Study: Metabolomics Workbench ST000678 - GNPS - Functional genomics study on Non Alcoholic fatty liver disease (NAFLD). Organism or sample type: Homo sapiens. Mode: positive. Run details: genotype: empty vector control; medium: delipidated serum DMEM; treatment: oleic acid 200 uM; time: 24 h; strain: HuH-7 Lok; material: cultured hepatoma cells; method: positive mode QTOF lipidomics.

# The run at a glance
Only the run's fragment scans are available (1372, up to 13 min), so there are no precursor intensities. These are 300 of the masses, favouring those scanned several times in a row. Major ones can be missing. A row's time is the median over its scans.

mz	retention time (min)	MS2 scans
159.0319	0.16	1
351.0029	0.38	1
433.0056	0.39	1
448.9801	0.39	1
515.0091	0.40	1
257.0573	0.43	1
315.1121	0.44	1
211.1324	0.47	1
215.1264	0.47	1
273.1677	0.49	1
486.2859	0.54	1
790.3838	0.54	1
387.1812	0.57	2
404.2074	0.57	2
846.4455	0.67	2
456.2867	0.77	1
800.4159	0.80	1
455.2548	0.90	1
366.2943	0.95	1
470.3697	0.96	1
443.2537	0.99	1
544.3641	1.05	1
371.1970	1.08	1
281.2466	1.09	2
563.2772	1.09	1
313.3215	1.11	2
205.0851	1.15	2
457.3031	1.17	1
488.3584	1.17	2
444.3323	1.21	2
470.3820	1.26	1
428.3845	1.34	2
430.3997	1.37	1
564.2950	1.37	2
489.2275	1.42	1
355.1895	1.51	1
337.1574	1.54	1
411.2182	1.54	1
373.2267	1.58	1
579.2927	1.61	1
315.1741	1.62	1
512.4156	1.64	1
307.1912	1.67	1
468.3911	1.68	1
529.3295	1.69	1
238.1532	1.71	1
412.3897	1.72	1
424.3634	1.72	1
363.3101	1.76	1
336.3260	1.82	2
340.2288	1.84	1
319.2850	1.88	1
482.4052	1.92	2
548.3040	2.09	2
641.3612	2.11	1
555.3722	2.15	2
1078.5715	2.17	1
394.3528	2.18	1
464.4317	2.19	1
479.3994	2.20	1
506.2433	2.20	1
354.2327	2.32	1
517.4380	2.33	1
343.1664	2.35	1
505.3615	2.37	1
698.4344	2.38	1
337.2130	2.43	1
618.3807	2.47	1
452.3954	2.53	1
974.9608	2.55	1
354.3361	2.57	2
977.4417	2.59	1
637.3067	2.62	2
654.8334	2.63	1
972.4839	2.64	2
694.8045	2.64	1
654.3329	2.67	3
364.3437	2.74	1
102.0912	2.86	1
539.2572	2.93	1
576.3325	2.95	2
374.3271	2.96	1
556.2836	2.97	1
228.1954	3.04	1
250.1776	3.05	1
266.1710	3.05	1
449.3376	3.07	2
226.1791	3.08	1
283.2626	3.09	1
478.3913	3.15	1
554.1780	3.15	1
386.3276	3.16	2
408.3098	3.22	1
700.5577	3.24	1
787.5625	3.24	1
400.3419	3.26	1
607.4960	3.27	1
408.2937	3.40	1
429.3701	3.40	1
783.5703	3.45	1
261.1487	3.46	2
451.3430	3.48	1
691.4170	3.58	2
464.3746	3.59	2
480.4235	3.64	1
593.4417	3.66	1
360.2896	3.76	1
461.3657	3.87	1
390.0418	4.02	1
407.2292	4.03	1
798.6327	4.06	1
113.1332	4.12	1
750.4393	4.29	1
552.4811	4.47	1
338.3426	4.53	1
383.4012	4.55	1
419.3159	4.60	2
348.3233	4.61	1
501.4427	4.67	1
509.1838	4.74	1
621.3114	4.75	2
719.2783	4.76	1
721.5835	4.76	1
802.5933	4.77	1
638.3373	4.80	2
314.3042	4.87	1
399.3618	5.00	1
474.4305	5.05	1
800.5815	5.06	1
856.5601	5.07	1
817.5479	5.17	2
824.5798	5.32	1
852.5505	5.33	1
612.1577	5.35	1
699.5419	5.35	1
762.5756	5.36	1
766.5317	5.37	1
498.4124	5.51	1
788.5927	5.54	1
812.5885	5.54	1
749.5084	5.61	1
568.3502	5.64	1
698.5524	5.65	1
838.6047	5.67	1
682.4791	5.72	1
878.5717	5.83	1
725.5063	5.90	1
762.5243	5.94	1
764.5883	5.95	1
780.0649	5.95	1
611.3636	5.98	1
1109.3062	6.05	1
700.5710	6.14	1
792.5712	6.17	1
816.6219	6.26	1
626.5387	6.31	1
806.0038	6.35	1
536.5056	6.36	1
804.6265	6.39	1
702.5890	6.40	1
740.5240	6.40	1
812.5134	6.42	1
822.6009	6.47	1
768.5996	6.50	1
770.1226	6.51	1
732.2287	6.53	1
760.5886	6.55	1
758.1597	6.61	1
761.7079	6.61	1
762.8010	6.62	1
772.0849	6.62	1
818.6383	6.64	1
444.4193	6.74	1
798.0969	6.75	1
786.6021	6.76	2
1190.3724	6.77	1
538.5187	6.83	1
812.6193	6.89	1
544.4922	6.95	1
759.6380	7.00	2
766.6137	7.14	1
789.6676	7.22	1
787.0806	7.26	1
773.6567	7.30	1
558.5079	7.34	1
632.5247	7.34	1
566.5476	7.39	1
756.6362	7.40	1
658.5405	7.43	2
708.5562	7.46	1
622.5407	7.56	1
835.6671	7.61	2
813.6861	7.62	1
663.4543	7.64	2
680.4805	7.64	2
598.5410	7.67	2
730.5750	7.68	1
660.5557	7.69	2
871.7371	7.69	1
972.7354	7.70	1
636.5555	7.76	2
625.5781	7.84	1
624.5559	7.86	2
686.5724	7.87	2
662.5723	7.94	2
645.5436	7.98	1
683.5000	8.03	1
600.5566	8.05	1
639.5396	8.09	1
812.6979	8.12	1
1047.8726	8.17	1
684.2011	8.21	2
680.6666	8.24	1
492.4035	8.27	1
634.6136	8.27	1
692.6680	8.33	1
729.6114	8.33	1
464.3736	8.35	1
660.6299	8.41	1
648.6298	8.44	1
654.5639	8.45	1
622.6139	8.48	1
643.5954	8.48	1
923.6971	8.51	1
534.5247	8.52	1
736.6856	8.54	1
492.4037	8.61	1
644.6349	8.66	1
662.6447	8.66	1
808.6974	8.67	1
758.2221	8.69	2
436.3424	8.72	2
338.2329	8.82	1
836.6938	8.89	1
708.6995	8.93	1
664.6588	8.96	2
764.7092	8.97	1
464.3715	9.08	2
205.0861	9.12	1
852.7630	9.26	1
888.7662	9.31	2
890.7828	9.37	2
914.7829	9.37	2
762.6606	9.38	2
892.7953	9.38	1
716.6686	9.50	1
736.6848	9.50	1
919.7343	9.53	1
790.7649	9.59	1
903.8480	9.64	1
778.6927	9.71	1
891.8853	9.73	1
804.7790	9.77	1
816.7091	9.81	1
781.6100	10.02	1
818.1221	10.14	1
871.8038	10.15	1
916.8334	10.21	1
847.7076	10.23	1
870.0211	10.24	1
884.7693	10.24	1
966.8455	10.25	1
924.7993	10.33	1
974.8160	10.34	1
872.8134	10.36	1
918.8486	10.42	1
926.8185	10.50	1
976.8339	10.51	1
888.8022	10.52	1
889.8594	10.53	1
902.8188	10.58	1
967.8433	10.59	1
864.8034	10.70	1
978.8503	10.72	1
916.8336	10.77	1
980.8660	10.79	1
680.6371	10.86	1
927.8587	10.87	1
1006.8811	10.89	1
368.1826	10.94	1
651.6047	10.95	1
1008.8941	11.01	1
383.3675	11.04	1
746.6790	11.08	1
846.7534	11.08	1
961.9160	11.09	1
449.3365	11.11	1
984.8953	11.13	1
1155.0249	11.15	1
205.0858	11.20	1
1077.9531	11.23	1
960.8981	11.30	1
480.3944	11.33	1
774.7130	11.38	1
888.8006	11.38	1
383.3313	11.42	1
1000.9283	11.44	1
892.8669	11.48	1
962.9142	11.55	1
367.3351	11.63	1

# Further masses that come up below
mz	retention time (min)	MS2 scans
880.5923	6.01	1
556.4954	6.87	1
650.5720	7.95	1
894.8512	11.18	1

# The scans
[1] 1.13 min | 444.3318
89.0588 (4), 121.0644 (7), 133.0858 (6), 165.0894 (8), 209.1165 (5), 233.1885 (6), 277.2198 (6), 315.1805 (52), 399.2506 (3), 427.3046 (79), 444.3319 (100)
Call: [M+NH4]+ of C24H42O6, probably CC(C)(C)CC(C)(C)c1ccc(OCCOCCOCCOCCOCCO)cc1.
Ranked candidates for C24H42O6 [M+NH4]+: CC(C)(C)CC(C)(C)c1ccc(OCCOCCOCCOCCOCCO)cc1 74%; CCCCCC(C)(C)c1ccc(OCCOCCOCCOCCOCCO)cc1 5%; none of these 21%
Peaks: 444.3319: precursor; 427.3046: C24H43O6+; 315.1805: C16H27O6+ (*c1ccc(OCCOCCOCCOCCOCCO)cc1); 233.1885: C16H25O+ (*CCOc1ccc(C(C)(C)CC(C)(C)C)cc1); 209.1165: C12H17O3+; 121.0644: C8H9O+

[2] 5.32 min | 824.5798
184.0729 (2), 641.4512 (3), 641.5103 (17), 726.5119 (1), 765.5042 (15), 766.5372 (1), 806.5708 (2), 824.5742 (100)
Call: A weak lead: PC 36:2;O, C44H84NO9P, [M+Na]+. Another ion of the same compound would help confirm this.
Peaks: 824.5742: precursor; 806.5708: C44H82NNaO8P+; 765.5042: C41H75NaO9P+

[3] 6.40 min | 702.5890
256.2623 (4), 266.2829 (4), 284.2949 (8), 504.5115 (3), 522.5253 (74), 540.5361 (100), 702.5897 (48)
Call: [M+H]+ of C40H79NO8. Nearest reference: HexCer 34:0;O2; the fit is partial.
Peaks: 702.5897: precursor; 540.5361: C34H70NO3+; 522.5253: C34H68NO2+; 504.5115: C34H66NO+; 284.2949: C18H38NO+; 266.2829: C18H36N+; 256.2623: C16H34NO+

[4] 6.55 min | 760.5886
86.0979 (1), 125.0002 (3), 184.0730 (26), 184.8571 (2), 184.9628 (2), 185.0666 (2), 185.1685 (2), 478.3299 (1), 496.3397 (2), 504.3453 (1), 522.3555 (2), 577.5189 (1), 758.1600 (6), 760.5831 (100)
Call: Lipid: PC 34:1 (C42H82NO8P, [M+H]+).
Peaks: 760.5831: precursor; 577.5189: C37H69O4+; 522.3555: C26H53NO7P+; 496.3397: C24H51NO7P+; 184.0730: C5H15NO4P+; 125.0002: C2H6O4P+

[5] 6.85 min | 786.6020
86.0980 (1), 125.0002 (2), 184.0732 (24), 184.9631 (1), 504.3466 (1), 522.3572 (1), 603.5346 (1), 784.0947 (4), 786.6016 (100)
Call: PC 36:2, C44H84NO8P, [M+H]+; phosphatidylcholine by its class-specific fragments. Only the total of carbons and double bonds is known.
Peaks: 786.6016: precursor; 603.5346: C39H71O4+; 522.3572: C26H53NO7P+; 184.0732: C5H15NO4P+; 125.0002: C2H6O4P+

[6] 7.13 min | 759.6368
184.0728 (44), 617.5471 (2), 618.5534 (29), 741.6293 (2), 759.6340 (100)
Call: SM 38:1;O2, C43H87N2O6P, [M+H]+; sphingomyelin by its class-specific fragments.
Peaks: 759.6340: precursor; 741.6293: C43H86N2O5P+; 184.0728: C5H15NO4P+

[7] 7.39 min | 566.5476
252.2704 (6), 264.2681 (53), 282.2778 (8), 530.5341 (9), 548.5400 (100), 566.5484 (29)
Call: C36H71NO3, seen as [M+H]+: Cer 18:1;O2/18:0.
Peaks: 566.5484: precursor; 548.5400: C36H70NO2+; 282.2778: C18H36NO+; 264.2681: C18H34N+

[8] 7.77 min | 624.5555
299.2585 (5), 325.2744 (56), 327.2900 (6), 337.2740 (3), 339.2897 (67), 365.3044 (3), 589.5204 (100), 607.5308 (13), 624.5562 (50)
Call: Lipid: DG 17:1_18:1 (C38H70O5, [M+NH4]+).
Peaks: 624.5562: precursor; 607.5308: C38H71O5+; 589.5204: C38H69O4+; 339.2897: C21H39O3+; 327.2900: C20H39O3+; 325.2744: C20H37O3+; 299.2585: C18H35O3+

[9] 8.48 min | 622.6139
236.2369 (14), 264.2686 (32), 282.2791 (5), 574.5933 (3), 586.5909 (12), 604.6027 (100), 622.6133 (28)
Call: Lipid: Cer 40:1;O2 (C40H79NO3, [M+H]+).
Peaks: 622.6133: precursor; 604.6027: C40H78NO2+; 586.5909: C40H76NO+; 282.2791: C18H36NO+; 264.2686: C18H34N+; 236.2369: C16H30N+

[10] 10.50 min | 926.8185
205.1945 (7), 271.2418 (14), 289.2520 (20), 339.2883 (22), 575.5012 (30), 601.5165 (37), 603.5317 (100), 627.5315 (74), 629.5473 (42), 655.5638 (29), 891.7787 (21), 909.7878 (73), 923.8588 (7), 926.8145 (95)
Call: Level 3: TG 56:5 | C59H104O6 | [M+NH4]+.
Peaks: 926.8145: precursor; 909.7878: C59H105O6+; 891.7787: C59H103O5+; 655.5638: C43H75O4+; 629.5473: C41H73O4+; 627.5315: C41H71O4+; 603.5317: C39H71O4+; 601.5165: C39H69O4+; 575.5012: C37H67O4+; 339.2883: C21H39O3+; 289.2520: C20H33O+; 271.2418: C20H31+; 205.1945: C15H25+

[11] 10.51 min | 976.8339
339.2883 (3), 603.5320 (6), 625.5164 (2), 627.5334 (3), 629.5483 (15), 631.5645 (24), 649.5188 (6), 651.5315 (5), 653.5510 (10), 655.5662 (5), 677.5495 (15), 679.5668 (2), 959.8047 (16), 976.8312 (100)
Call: [M+NH4]+ of TG 60:8, C63H106O6 (rule-based lipid annotation).
Peaks: 976.8312: precursor; 959.8047: C63H107O6+; 679.5668: C45H75O4+; 677.5495: C45H73O4+; 655.5662: C43H75O4+; 653.5510: C43H73O4+; 651.5315: C43H71O4+; 649.5188: C43H69O4+; 631.5645: C41H75O4+; 629.5483: C41H73O4+; 627.5334: C41H71O4+; 625.5164: C41H69O4+; 603.5320: C39H71O4+; 339.2883: C21H39O3+

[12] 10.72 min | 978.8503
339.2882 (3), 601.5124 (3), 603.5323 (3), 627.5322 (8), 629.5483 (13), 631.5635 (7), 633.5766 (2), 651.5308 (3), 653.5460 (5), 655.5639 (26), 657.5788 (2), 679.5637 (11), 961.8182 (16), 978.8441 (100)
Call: [M+NH4]+ of TG 60:7, C63H108O6 (rule-based lipid annotation).
Peaks: 978.8441: precursor; 961.8182: C63H109O6+; 679.5637: C45H75O4+; 657.5788: C43H77O4+; 655.5639: C43H75O4+; 653.5460: C43H73O4+; 651.5308: C43H71O4+; 631.5635: C41H75O4+; 629.5483: C41H73O4+; 627.5322: C41H71O4+; 603.5323: C39H71O4+; 339.2882: C21H39O3+

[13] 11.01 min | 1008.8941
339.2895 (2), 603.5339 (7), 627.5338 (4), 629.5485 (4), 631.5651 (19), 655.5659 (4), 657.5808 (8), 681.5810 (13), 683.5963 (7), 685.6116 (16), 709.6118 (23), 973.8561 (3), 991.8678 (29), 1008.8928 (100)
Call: Lipid: TG 62:6 (C65H114O6, [M+NH4]+).
Peaks: 1008.8928: precursor; 991.8678: C65H115O6+; 973.8561: C65H113O5+; 709.6118: C47H81O4+; 685.6116: C45H81O4+; 683.5963: C45H79O4+; 681.5810: C45H77O4+; 657.5808: C43H77O4+; 655.5659: C43H75O4+; 631.5651: C41H75O4+; 629.5485: C41H73O4+; 627.5338: C41H71O4+; 603.5339: C39H71O4+; 339.2895: C21H39O3+

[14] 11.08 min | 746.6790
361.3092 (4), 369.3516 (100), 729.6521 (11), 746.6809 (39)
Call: Lipid: CE 24:4 (C51H84O2, [M+NH4]+).
Peaks: 746.6809: precursor; 729.6521: C51H85O2+; 369.3516: C27H45+; 361.3092: C24H41O2+

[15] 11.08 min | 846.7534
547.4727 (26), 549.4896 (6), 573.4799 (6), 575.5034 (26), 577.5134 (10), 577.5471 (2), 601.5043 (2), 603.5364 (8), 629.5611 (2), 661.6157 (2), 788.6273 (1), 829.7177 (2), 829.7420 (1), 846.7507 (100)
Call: Lipid: TG 50:3 (C53H96O6, [M+NH4]+).
Peaks: 846.7507: precursor; 661.6157: C43H81O4+; 603.5364: C39H71O4+; 575.5034: C37H67O4+; 549.4896: C35H65O4+; 547.4727: C35H63O4+

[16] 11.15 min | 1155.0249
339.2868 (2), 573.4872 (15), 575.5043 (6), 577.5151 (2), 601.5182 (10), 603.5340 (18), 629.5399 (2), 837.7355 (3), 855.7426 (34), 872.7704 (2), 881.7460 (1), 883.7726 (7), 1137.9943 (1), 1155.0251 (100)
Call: Tentatively CCCCCC=CCC=CCCCCCCCC(=O)OCC(COC(=O)CCCCCCCC=CCC=CCCCCC)OC(=O)CCCC(CCCCCCCCCCCCC)OC(=O)CCCCCCCCCCCCCCC or a related isomer (C73H132O8, [M+NH4]+).

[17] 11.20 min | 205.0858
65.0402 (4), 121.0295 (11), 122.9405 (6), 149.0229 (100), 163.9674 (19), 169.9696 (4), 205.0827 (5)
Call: Likely Monobutyl phthalate, CCCCOC(=O)c1ccccc1C(=O)O or a close isomer (C12H14O4, [M+H-H2O]+).
Ranked candidates for C12H14O4 [M+H-H2O]+: Monobutyl phthalate, CCCCOC(=O)c1ccccc1C(=O)O 40%; none of these 60%
Peaks: 149.0229: C8H5O3+

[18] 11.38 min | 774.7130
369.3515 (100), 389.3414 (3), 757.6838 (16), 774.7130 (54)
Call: A weak lead: CE 26:4, C53H88O2, [M+NH4]+.
Peaks: 774.7130: precursor; 757.6838: C53H89O2+; 369.3515: C27H45+

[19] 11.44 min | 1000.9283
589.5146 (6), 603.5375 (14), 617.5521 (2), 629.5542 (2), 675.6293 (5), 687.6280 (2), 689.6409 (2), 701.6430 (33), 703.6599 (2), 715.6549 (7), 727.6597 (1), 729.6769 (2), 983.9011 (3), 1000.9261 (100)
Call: triacylglycerol; TG 61:3; C64H118O6; [M+NH4]+.
Peaks: 1000.9261: precursor; 983.9011: C64H119O6+; 729.6769: C48H89O4+; 727.6597: C48H87O4+; 715.6549: C47H87O4+; 703.6599: C46H87O4+; 701.6430: C46H85O4+; 689.6409: C45H85O4+; 687.6280: C45H83O4+; 675.6293: C44H83O4+; 617.5521: C40H73O4+; 603.5375: C39H71O4+; 589.5146: C38H69O4+

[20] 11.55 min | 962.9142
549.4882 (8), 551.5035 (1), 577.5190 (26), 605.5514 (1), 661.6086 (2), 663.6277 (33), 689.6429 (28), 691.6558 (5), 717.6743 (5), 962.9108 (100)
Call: Lipid: TG 58:1 (C61H116O6, [M+NH4]+).
Peaks: 962.9108: precursor; 717.6743: C47H89O4+; 691.6558: C45H87O4+; 689.6429: C45H85O4+; 663.6277: C43H83O4+; 661.6086: C43H81O4+; 577.5190: C37H69O4+; 549.4882: C35H65O4+

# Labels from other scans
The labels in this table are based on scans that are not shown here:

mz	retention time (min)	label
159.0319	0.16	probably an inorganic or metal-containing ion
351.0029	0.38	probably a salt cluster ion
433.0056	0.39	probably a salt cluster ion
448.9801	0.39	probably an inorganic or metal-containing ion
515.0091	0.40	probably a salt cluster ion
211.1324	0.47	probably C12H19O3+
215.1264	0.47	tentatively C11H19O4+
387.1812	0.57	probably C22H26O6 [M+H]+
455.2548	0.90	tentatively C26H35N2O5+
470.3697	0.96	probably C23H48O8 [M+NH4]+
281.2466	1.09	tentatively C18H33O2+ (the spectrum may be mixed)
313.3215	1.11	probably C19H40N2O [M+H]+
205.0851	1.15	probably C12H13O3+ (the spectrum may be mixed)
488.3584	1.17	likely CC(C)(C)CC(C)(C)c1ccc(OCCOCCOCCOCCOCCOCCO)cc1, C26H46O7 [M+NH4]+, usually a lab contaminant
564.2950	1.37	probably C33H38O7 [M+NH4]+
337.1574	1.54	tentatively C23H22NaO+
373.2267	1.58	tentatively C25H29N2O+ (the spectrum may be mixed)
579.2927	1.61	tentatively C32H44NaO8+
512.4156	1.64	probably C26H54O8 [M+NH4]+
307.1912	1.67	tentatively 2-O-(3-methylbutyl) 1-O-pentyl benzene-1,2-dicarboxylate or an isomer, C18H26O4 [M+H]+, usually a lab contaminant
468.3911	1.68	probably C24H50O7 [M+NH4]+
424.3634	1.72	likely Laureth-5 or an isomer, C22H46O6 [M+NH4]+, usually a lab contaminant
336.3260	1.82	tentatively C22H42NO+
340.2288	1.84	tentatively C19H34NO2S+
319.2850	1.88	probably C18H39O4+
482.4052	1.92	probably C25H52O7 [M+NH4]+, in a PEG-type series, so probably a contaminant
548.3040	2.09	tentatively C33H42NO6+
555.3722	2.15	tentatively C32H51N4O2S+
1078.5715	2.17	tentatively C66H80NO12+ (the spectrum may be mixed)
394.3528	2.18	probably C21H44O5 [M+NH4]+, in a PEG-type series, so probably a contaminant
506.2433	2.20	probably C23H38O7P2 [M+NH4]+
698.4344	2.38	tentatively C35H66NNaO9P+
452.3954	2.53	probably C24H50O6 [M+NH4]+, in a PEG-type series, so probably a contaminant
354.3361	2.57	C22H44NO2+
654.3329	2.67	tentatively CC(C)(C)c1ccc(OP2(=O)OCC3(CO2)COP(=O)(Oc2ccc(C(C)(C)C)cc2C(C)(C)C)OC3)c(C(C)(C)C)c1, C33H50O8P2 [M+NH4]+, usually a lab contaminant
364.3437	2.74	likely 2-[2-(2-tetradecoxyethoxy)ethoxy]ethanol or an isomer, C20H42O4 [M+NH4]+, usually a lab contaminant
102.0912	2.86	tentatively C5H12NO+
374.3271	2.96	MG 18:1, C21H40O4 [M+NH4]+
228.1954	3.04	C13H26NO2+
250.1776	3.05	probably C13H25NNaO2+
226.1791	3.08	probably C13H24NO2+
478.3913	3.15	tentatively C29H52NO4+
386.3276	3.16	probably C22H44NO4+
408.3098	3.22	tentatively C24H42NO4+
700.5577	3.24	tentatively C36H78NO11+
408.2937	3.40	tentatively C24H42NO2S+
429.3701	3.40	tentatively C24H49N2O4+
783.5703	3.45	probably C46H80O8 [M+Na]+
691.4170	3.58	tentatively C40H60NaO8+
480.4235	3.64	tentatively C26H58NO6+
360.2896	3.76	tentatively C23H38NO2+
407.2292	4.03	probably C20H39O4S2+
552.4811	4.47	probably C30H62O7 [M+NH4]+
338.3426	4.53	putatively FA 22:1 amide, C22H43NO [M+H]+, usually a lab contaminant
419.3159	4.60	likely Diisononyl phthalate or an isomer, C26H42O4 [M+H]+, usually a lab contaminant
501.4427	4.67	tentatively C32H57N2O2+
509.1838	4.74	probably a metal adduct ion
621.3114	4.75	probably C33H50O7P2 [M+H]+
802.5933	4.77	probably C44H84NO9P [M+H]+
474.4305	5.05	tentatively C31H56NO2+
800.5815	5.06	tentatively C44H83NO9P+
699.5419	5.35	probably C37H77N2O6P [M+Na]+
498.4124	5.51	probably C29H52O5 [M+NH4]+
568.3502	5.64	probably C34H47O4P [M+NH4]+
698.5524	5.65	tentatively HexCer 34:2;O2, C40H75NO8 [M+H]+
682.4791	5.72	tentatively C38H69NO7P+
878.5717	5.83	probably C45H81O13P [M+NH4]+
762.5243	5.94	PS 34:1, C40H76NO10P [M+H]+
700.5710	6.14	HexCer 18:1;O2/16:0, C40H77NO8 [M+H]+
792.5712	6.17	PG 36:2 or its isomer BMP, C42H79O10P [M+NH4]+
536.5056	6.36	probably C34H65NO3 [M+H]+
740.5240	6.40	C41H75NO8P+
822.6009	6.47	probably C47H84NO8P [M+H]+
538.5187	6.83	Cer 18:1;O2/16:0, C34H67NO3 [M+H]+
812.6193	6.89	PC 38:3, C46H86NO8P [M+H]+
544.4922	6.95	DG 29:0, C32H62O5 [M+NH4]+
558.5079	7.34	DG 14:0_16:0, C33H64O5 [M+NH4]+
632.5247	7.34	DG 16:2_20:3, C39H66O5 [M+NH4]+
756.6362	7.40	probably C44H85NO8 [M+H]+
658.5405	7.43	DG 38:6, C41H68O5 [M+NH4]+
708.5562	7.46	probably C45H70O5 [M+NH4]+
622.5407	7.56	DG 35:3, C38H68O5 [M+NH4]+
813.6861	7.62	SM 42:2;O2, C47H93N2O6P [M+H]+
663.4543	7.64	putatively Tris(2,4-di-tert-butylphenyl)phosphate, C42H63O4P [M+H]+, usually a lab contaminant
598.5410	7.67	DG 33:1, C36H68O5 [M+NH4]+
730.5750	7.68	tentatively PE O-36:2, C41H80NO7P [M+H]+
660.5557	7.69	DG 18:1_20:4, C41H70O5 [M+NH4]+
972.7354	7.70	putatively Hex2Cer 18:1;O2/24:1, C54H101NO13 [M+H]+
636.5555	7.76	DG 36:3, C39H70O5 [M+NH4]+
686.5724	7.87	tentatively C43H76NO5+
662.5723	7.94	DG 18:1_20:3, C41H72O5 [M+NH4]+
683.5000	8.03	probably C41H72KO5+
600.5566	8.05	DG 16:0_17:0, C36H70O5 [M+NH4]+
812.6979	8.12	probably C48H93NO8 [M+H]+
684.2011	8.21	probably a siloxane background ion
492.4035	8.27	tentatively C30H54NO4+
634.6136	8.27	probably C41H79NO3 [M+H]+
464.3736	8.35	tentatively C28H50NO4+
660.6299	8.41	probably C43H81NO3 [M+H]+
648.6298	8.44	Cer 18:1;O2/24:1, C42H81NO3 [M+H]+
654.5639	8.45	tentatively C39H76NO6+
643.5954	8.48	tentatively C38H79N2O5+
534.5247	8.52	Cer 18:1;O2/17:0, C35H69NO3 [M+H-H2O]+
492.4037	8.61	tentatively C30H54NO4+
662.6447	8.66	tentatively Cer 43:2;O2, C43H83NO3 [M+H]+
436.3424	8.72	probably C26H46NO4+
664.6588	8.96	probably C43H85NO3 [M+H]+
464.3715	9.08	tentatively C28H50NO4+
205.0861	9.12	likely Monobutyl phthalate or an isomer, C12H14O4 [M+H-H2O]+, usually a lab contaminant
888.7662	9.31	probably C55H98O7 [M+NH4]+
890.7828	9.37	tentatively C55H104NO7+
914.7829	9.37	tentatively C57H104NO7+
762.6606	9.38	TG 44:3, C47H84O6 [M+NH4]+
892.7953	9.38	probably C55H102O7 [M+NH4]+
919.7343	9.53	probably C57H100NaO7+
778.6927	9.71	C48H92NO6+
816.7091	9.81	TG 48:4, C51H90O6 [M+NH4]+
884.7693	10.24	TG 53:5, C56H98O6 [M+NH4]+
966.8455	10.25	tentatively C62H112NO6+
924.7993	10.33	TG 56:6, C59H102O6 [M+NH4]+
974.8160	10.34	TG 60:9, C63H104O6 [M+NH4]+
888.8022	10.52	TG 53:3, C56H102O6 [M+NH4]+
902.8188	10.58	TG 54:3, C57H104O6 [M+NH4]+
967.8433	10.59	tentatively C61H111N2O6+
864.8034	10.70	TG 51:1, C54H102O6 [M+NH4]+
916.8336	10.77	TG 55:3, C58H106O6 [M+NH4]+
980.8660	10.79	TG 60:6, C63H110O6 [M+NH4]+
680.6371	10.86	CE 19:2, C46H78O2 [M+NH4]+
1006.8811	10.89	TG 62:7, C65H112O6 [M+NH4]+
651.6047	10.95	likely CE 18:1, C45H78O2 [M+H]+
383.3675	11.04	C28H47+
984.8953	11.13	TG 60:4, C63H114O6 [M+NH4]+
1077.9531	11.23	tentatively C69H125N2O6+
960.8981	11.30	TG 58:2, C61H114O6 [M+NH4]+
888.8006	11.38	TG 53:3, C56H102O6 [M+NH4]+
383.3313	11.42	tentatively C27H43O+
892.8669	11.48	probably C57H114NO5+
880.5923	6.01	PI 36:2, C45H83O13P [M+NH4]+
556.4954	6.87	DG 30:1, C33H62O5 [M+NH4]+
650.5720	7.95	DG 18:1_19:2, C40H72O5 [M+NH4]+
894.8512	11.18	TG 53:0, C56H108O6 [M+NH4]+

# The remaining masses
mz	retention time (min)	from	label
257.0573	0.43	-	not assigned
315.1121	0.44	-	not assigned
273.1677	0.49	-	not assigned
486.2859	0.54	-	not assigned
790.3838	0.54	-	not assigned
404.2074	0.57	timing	probably [M+NH4]+ of the molecule that gives 387.1812 (C22H26O6)
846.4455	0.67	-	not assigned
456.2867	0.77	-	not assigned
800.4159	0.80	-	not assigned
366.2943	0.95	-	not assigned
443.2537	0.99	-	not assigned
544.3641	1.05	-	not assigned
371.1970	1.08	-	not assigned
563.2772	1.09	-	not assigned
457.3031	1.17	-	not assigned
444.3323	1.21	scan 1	likely CC(C)(C)CC(C)(C)c1ccc(OCCOCCOCCOCCOCCO)cc1, C24H42O6 [M+NH4]+, usually a lab contaminant
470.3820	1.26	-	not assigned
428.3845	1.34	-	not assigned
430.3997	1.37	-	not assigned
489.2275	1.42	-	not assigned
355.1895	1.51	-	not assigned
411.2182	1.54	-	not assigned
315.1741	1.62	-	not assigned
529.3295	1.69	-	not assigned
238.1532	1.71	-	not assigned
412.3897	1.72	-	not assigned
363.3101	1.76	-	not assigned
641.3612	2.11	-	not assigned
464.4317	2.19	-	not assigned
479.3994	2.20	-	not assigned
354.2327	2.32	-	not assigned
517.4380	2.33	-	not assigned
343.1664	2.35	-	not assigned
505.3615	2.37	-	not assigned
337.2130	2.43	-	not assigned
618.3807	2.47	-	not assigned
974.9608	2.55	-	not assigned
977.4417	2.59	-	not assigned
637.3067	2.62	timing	probably [M+H]+ of the molecule that gives 654.3329 (C33H50O8P2), usually a lab contaminant
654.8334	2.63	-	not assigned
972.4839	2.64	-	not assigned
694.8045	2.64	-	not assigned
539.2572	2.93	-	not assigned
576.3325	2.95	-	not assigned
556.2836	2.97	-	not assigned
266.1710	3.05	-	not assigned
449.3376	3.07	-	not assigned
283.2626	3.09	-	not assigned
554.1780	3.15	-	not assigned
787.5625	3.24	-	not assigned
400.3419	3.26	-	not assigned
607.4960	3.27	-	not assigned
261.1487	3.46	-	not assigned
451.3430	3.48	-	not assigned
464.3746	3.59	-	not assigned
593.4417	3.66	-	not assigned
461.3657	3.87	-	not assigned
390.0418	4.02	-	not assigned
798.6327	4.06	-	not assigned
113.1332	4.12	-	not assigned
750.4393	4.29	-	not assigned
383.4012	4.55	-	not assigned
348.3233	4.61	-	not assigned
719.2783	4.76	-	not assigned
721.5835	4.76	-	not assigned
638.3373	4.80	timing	probably [M+NH4]+ of the molecule that gives 621.3114 (C33H50O7P2)
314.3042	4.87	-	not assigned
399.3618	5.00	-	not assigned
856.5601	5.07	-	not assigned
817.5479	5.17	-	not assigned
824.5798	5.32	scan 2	tentatively PC 36:2;O, C44H84NO9P [M+Na]+
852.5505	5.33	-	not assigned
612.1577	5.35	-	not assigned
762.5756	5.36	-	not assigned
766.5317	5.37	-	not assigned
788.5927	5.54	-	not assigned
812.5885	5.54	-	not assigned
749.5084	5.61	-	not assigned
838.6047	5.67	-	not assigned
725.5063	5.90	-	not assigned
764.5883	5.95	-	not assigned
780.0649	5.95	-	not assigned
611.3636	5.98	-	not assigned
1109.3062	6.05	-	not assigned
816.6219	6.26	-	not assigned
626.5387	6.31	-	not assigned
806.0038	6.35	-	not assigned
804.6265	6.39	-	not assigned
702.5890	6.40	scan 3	tentatively HexCer 34:0;O2 or an isomer, C40H79NO8 [M+H]+
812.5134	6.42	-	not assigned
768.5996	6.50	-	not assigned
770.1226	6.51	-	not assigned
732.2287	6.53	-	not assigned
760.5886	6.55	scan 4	PC 34:1, C42H82NO8P [M+H]+
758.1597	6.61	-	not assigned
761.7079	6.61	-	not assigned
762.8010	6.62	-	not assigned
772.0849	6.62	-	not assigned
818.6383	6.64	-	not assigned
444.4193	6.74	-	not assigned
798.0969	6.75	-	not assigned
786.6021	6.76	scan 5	PC 36:2, C44H84NO8P [M+H]+
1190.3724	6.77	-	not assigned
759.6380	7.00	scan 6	SM 38:1;O2, C43H87N2O6P [M+H]+
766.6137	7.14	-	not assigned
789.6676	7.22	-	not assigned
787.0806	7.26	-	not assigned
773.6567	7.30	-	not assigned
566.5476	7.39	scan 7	putatively Cer 18:1;O2/18:0, C36H71NO3 [M+H]+
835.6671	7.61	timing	probably [M+Na]+ of the molecule that gives 813.6861 (SM 42:2;O2)
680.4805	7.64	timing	probably [M+NH4]+ of the molecule that gives 663.4543 (putatively Tris(2,4-di-tert-butylphenyl)phosphate), usually a lab contaminant
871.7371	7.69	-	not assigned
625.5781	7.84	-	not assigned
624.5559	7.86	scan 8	DG 17:1_18:1, C38H70O5 [M+NH4]+
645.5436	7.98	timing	probably [M+H]+ of the molecule that gives 662.5723 (DG 18:1_20:3)
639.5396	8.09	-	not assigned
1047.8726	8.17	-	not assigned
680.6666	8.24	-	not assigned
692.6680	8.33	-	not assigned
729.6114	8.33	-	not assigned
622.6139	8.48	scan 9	Cer 40:1;O2, C40H79NO3 [M+H]+
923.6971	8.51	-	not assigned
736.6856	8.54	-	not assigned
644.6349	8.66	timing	probably [M+H-H2O]+ of the molecule that gives 662.6447 (tentatively Cer 43:2;O2)
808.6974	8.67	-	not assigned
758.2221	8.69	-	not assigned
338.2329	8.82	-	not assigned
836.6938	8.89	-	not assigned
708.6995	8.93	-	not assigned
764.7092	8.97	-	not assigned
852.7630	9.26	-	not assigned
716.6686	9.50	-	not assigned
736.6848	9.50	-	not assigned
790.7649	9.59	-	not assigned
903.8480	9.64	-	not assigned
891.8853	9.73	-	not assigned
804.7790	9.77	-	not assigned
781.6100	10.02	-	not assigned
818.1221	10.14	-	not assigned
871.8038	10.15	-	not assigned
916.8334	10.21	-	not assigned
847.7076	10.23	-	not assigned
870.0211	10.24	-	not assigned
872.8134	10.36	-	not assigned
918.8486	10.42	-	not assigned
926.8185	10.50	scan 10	TG 56:5, C59H104O6 [M+NH4]+
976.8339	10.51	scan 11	TG 60:8, C63H106O6 [M+NH4]+
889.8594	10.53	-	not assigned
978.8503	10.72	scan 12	TG 60:7, C63H108O6 [M+NH4]+
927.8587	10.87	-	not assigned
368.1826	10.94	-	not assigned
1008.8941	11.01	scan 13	TG 62:6, C65H114O6 [M+NH4]+
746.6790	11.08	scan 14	CE 24:4, C51H84O2 [M+NH4]+
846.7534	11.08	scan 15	TG 50:3, C53H96O6 [M+NH4]+
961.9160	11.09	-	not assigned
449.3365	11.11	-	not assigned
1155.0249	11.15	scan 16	tentatively CCCCCC=CCC=CCCCCCCCC(=O)OCC(COC(=O)CCCCCCCC=CCC=CCCCCC)OC(=O)CCCC(CCCCCCCCCCCCC)OC(=O)CCCCCCCCCCCCCCC or an isomer, C73H132O8 [M+NH4]+
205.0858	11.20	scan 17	likely Monobutyl phthalate or an isomer, C12H14O4 [M+H-H2O]+, usually a lab contaminant
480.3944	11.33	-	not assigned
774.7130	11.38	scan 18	tentatively CE 26:4, C53H88O2 [M+NH4]+
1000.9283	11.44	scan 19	TG 61:3, C64H118O6 [M+NH4]+
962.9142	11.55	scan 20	TG 58:1, C61H116O6 [M+NH4]+
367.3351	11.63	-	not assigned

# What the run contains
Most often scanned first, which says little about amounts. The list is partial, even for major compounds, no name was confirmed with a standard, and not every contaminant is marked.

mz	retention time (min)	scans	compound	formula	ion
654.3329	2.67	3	tentatively CC(C)(C)c1ccc(OP2(=O)OCC3(CO2)COP(=O)(Oc2ccc(C(C)(C)C)cc2C(C)(C)C)OC3)c(C(C)(C)C)c1, usually a lab contaminant	C33H50O8P2	[M+NH4]+
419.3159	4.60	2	likely Diisononyl phthalate or an isomer, usually a lab contaminant	C26H42O4	[M+H]+
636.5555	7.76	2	DG 36:3	C39H70O5	[M+NH4]+
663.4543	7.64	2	putatively Tris(2,4-di-tert-butylphenyl)phosphate, usually a lab contaminant	C42H63O4P	[M+H]+
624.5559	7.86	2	DG 17:1_18:1	C38H70O5	[M+NH4]+
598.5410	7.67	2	DG 33:1	C36H68O5	[M+NH4]+
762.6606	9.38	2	TG 44:3	C47H84O6	[M+NH4]+
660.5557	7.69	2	DG 18:1_20:4	C41H70O5	[M+NH4]+
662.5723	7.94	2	DG 18:1_20:3	C41H72O5	[M+NH4]+
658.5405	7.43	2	DG 38:6	C41H68O5	[M+NH4]+
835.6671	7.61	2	SM 42:2;O2	C47H93N2O6P	probably [M+Na]+
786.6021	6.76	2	PC 36:2	C44H84NO8P	[M+H]+
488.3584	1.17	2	likely CC(C)(C)CC(C)(C)c1ccc(OCCOCCOCCOCCOCCOCCO)cc1, usually a lab contaminant	C26H46O7	[M+NH4]+
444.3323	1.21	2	likely CC(C)(C)CC(C)(C)c1ccc(OCCOCCOCCOCCOCCO)cc1, usually a lab contaminant	C24H42O6	[M+NH4]+
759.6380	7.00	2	SM 38:1;O2	C43H87N2O6P	[M+H]+
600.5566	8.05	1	DG 16:0_17:0	C36H70O5	[M+NH4]+
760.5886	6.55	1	PC 34:1	C42H82NO8P	[M+H]+
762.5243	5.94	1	PS 34:1	C40H76NO10P	[M+H]+
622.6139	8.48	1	Cer 40:1;O2	C40H79NO3	[M+H]+
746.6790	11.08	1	CE 24:4	C51H84O2	[M+NH4]+
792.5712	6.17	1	PG 36:2 or its isomer BMP	C42H79O10P	[M+NH4]+
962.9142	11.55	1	TG 58:1	C61H116O6	[M+NH4]+
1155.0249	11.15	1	tentatively CCCCCC=CCC=CCCCCCCCC(=O)OCC(COC(=O)CCCCCCCC=CCC=CCCCCC)OC(=O)CCCC(CCCCCCCCCCCCC)OC(=O)CCCCCCCCCCCCCCC or an isomer	C73H132O8	[M+NH4]+
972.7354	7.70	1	putatively Hex2Cer 18:1;O2/24:1	C54H101NO13	[M+H]+
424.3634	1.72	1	likely Laureth-5 or an isomer, usually a lab contaminant	C22H46O6	[M+NH4]+
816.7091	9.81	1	TG 48:4	C51H90O6	[M+NH4]+
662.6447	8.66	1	tentatively Cer 43:2;O2	C43H83NO3	[M+H]+
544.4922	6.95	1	DG 29:0	C32H62O5	[M+NH4]+
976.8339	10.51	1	TG 60:8	C63H106O6	[M+NH4]+
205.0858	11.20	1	likely Monobutyl phthalate or an isomer, usually a lab contaminant	C12H14O4	[M+H-H2O]+
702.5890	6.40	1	tentatively HexCer 34:0;O2 or an isomer	C40H79NO8	[M+H]+
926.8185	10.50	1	TG 56:5	C59H104O6	[M+NH4]+
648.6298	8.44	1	Cer 18:1;O2/24:1	C42H81NO3	[M+H]+
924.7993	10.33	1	TG 56:6	C59H102O6	[M+NH4]+
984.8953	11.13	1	TG 60:4	C63H114O6	[M+NH4]+
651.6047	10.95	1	likely CE 18:1	C45H78O2	[M+H]+
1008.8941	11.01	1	TG 62:6	C65H114O6	[M+NH4]+
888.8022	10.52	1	TG 53:3	C56H102O6	[M+NH4]+
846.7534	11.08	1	TG 50:3	C53H96O6	[M+NH4]+
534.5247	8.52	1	Cer 18:1;O2/17:0	C35H69NO3	[M+H-H2O]+
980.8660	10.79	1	TG 60:6	C63H110O6	[M+NH4]+
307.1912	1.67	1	tentatively 2-O-(3-methylbutyl) 1-O-pentyl benzene-1,2-dicarboxylate or an isomer, usually a lab contaminant	C18H26O4	[M+H]+
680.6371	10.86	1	CE 19:2	C46H78O2	[M+NH4]+
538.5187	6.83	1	Cer 18:1;O2/16:0	C34H67NO3	[M+H]+
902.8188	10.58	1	TG 54:3	C57H104O6	[M+NH4]+
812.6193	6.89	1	PC 38:3	C46H86NO8P	[M+H]+
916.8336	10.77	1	TG 55:3	C58H106O6	[M+NH4]+
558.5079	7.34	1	DG 14:0_16:0	C33H64O5	[M+NH4]+
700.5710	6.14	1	HexCer 18:1;O2/16:0	C40H77NO8	[M+H]+
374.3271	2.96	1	MG 18:1	C21H40O4	[M+NH4]+
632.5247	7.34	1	DG 16:2_20:3	C39H66O5	[M+NH4]+
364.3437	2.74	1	likely 2-[2-(2-tetradecoxyethoxy)ethoxy]ethanol or an isomer, usually a lab contaminant	C20H42O4	[M+NH4]+
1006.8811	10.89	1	TG 62:7	C65H112O6	[M+NH4]+
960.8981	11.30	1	TG 58:2	C61H114O6	[M+NH4]+
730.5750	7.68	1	tentatively PE O-36:2	C41H80NO7P	[M+H]+
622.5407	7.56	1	DG 35:3	C38H68O5	[M+NH4]+
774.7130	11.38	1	tentatively CE 26:4	C53H88O2	[M+NH4]+
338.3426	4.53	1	putatively FA 22:1 amide, usually a lab contaminant	C22H43NO	[M+H]+
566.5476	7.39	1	putatively Cer 18:1;O2/18:0	C36H71NO3	[M+H]+
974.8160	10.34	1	TG 60:9	C63H104O6	[M+NH4]+
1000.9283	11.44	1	TG 61:3	C64H118O6	[M+NH4]+
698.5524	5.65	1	tentatively HexCer 34:2;O2	C40H75NO8	[M+H]+
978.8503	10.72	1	TG 60:7	C63H108O6	[M+NH4]+
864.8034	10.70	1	TG 51:1	C54H102O6	[M+NH4]+
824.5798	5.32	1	tentatively PC 36:2;O	C44H84NO9P	[M+Na]+
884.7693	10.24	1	TG 53:5	C56H98O6	[M+NH4]+
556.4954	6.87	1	DG 30:1	C33H62O5	[M+NH4]+
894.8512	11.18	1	TG 53:0	C56H108O6	[M+NH4]+
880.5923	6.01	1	PI 36:2	C45H83O13P	[M+NH4]+
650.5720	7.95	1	DG 18:1_19:2	C40H72O5	[M+NH4]+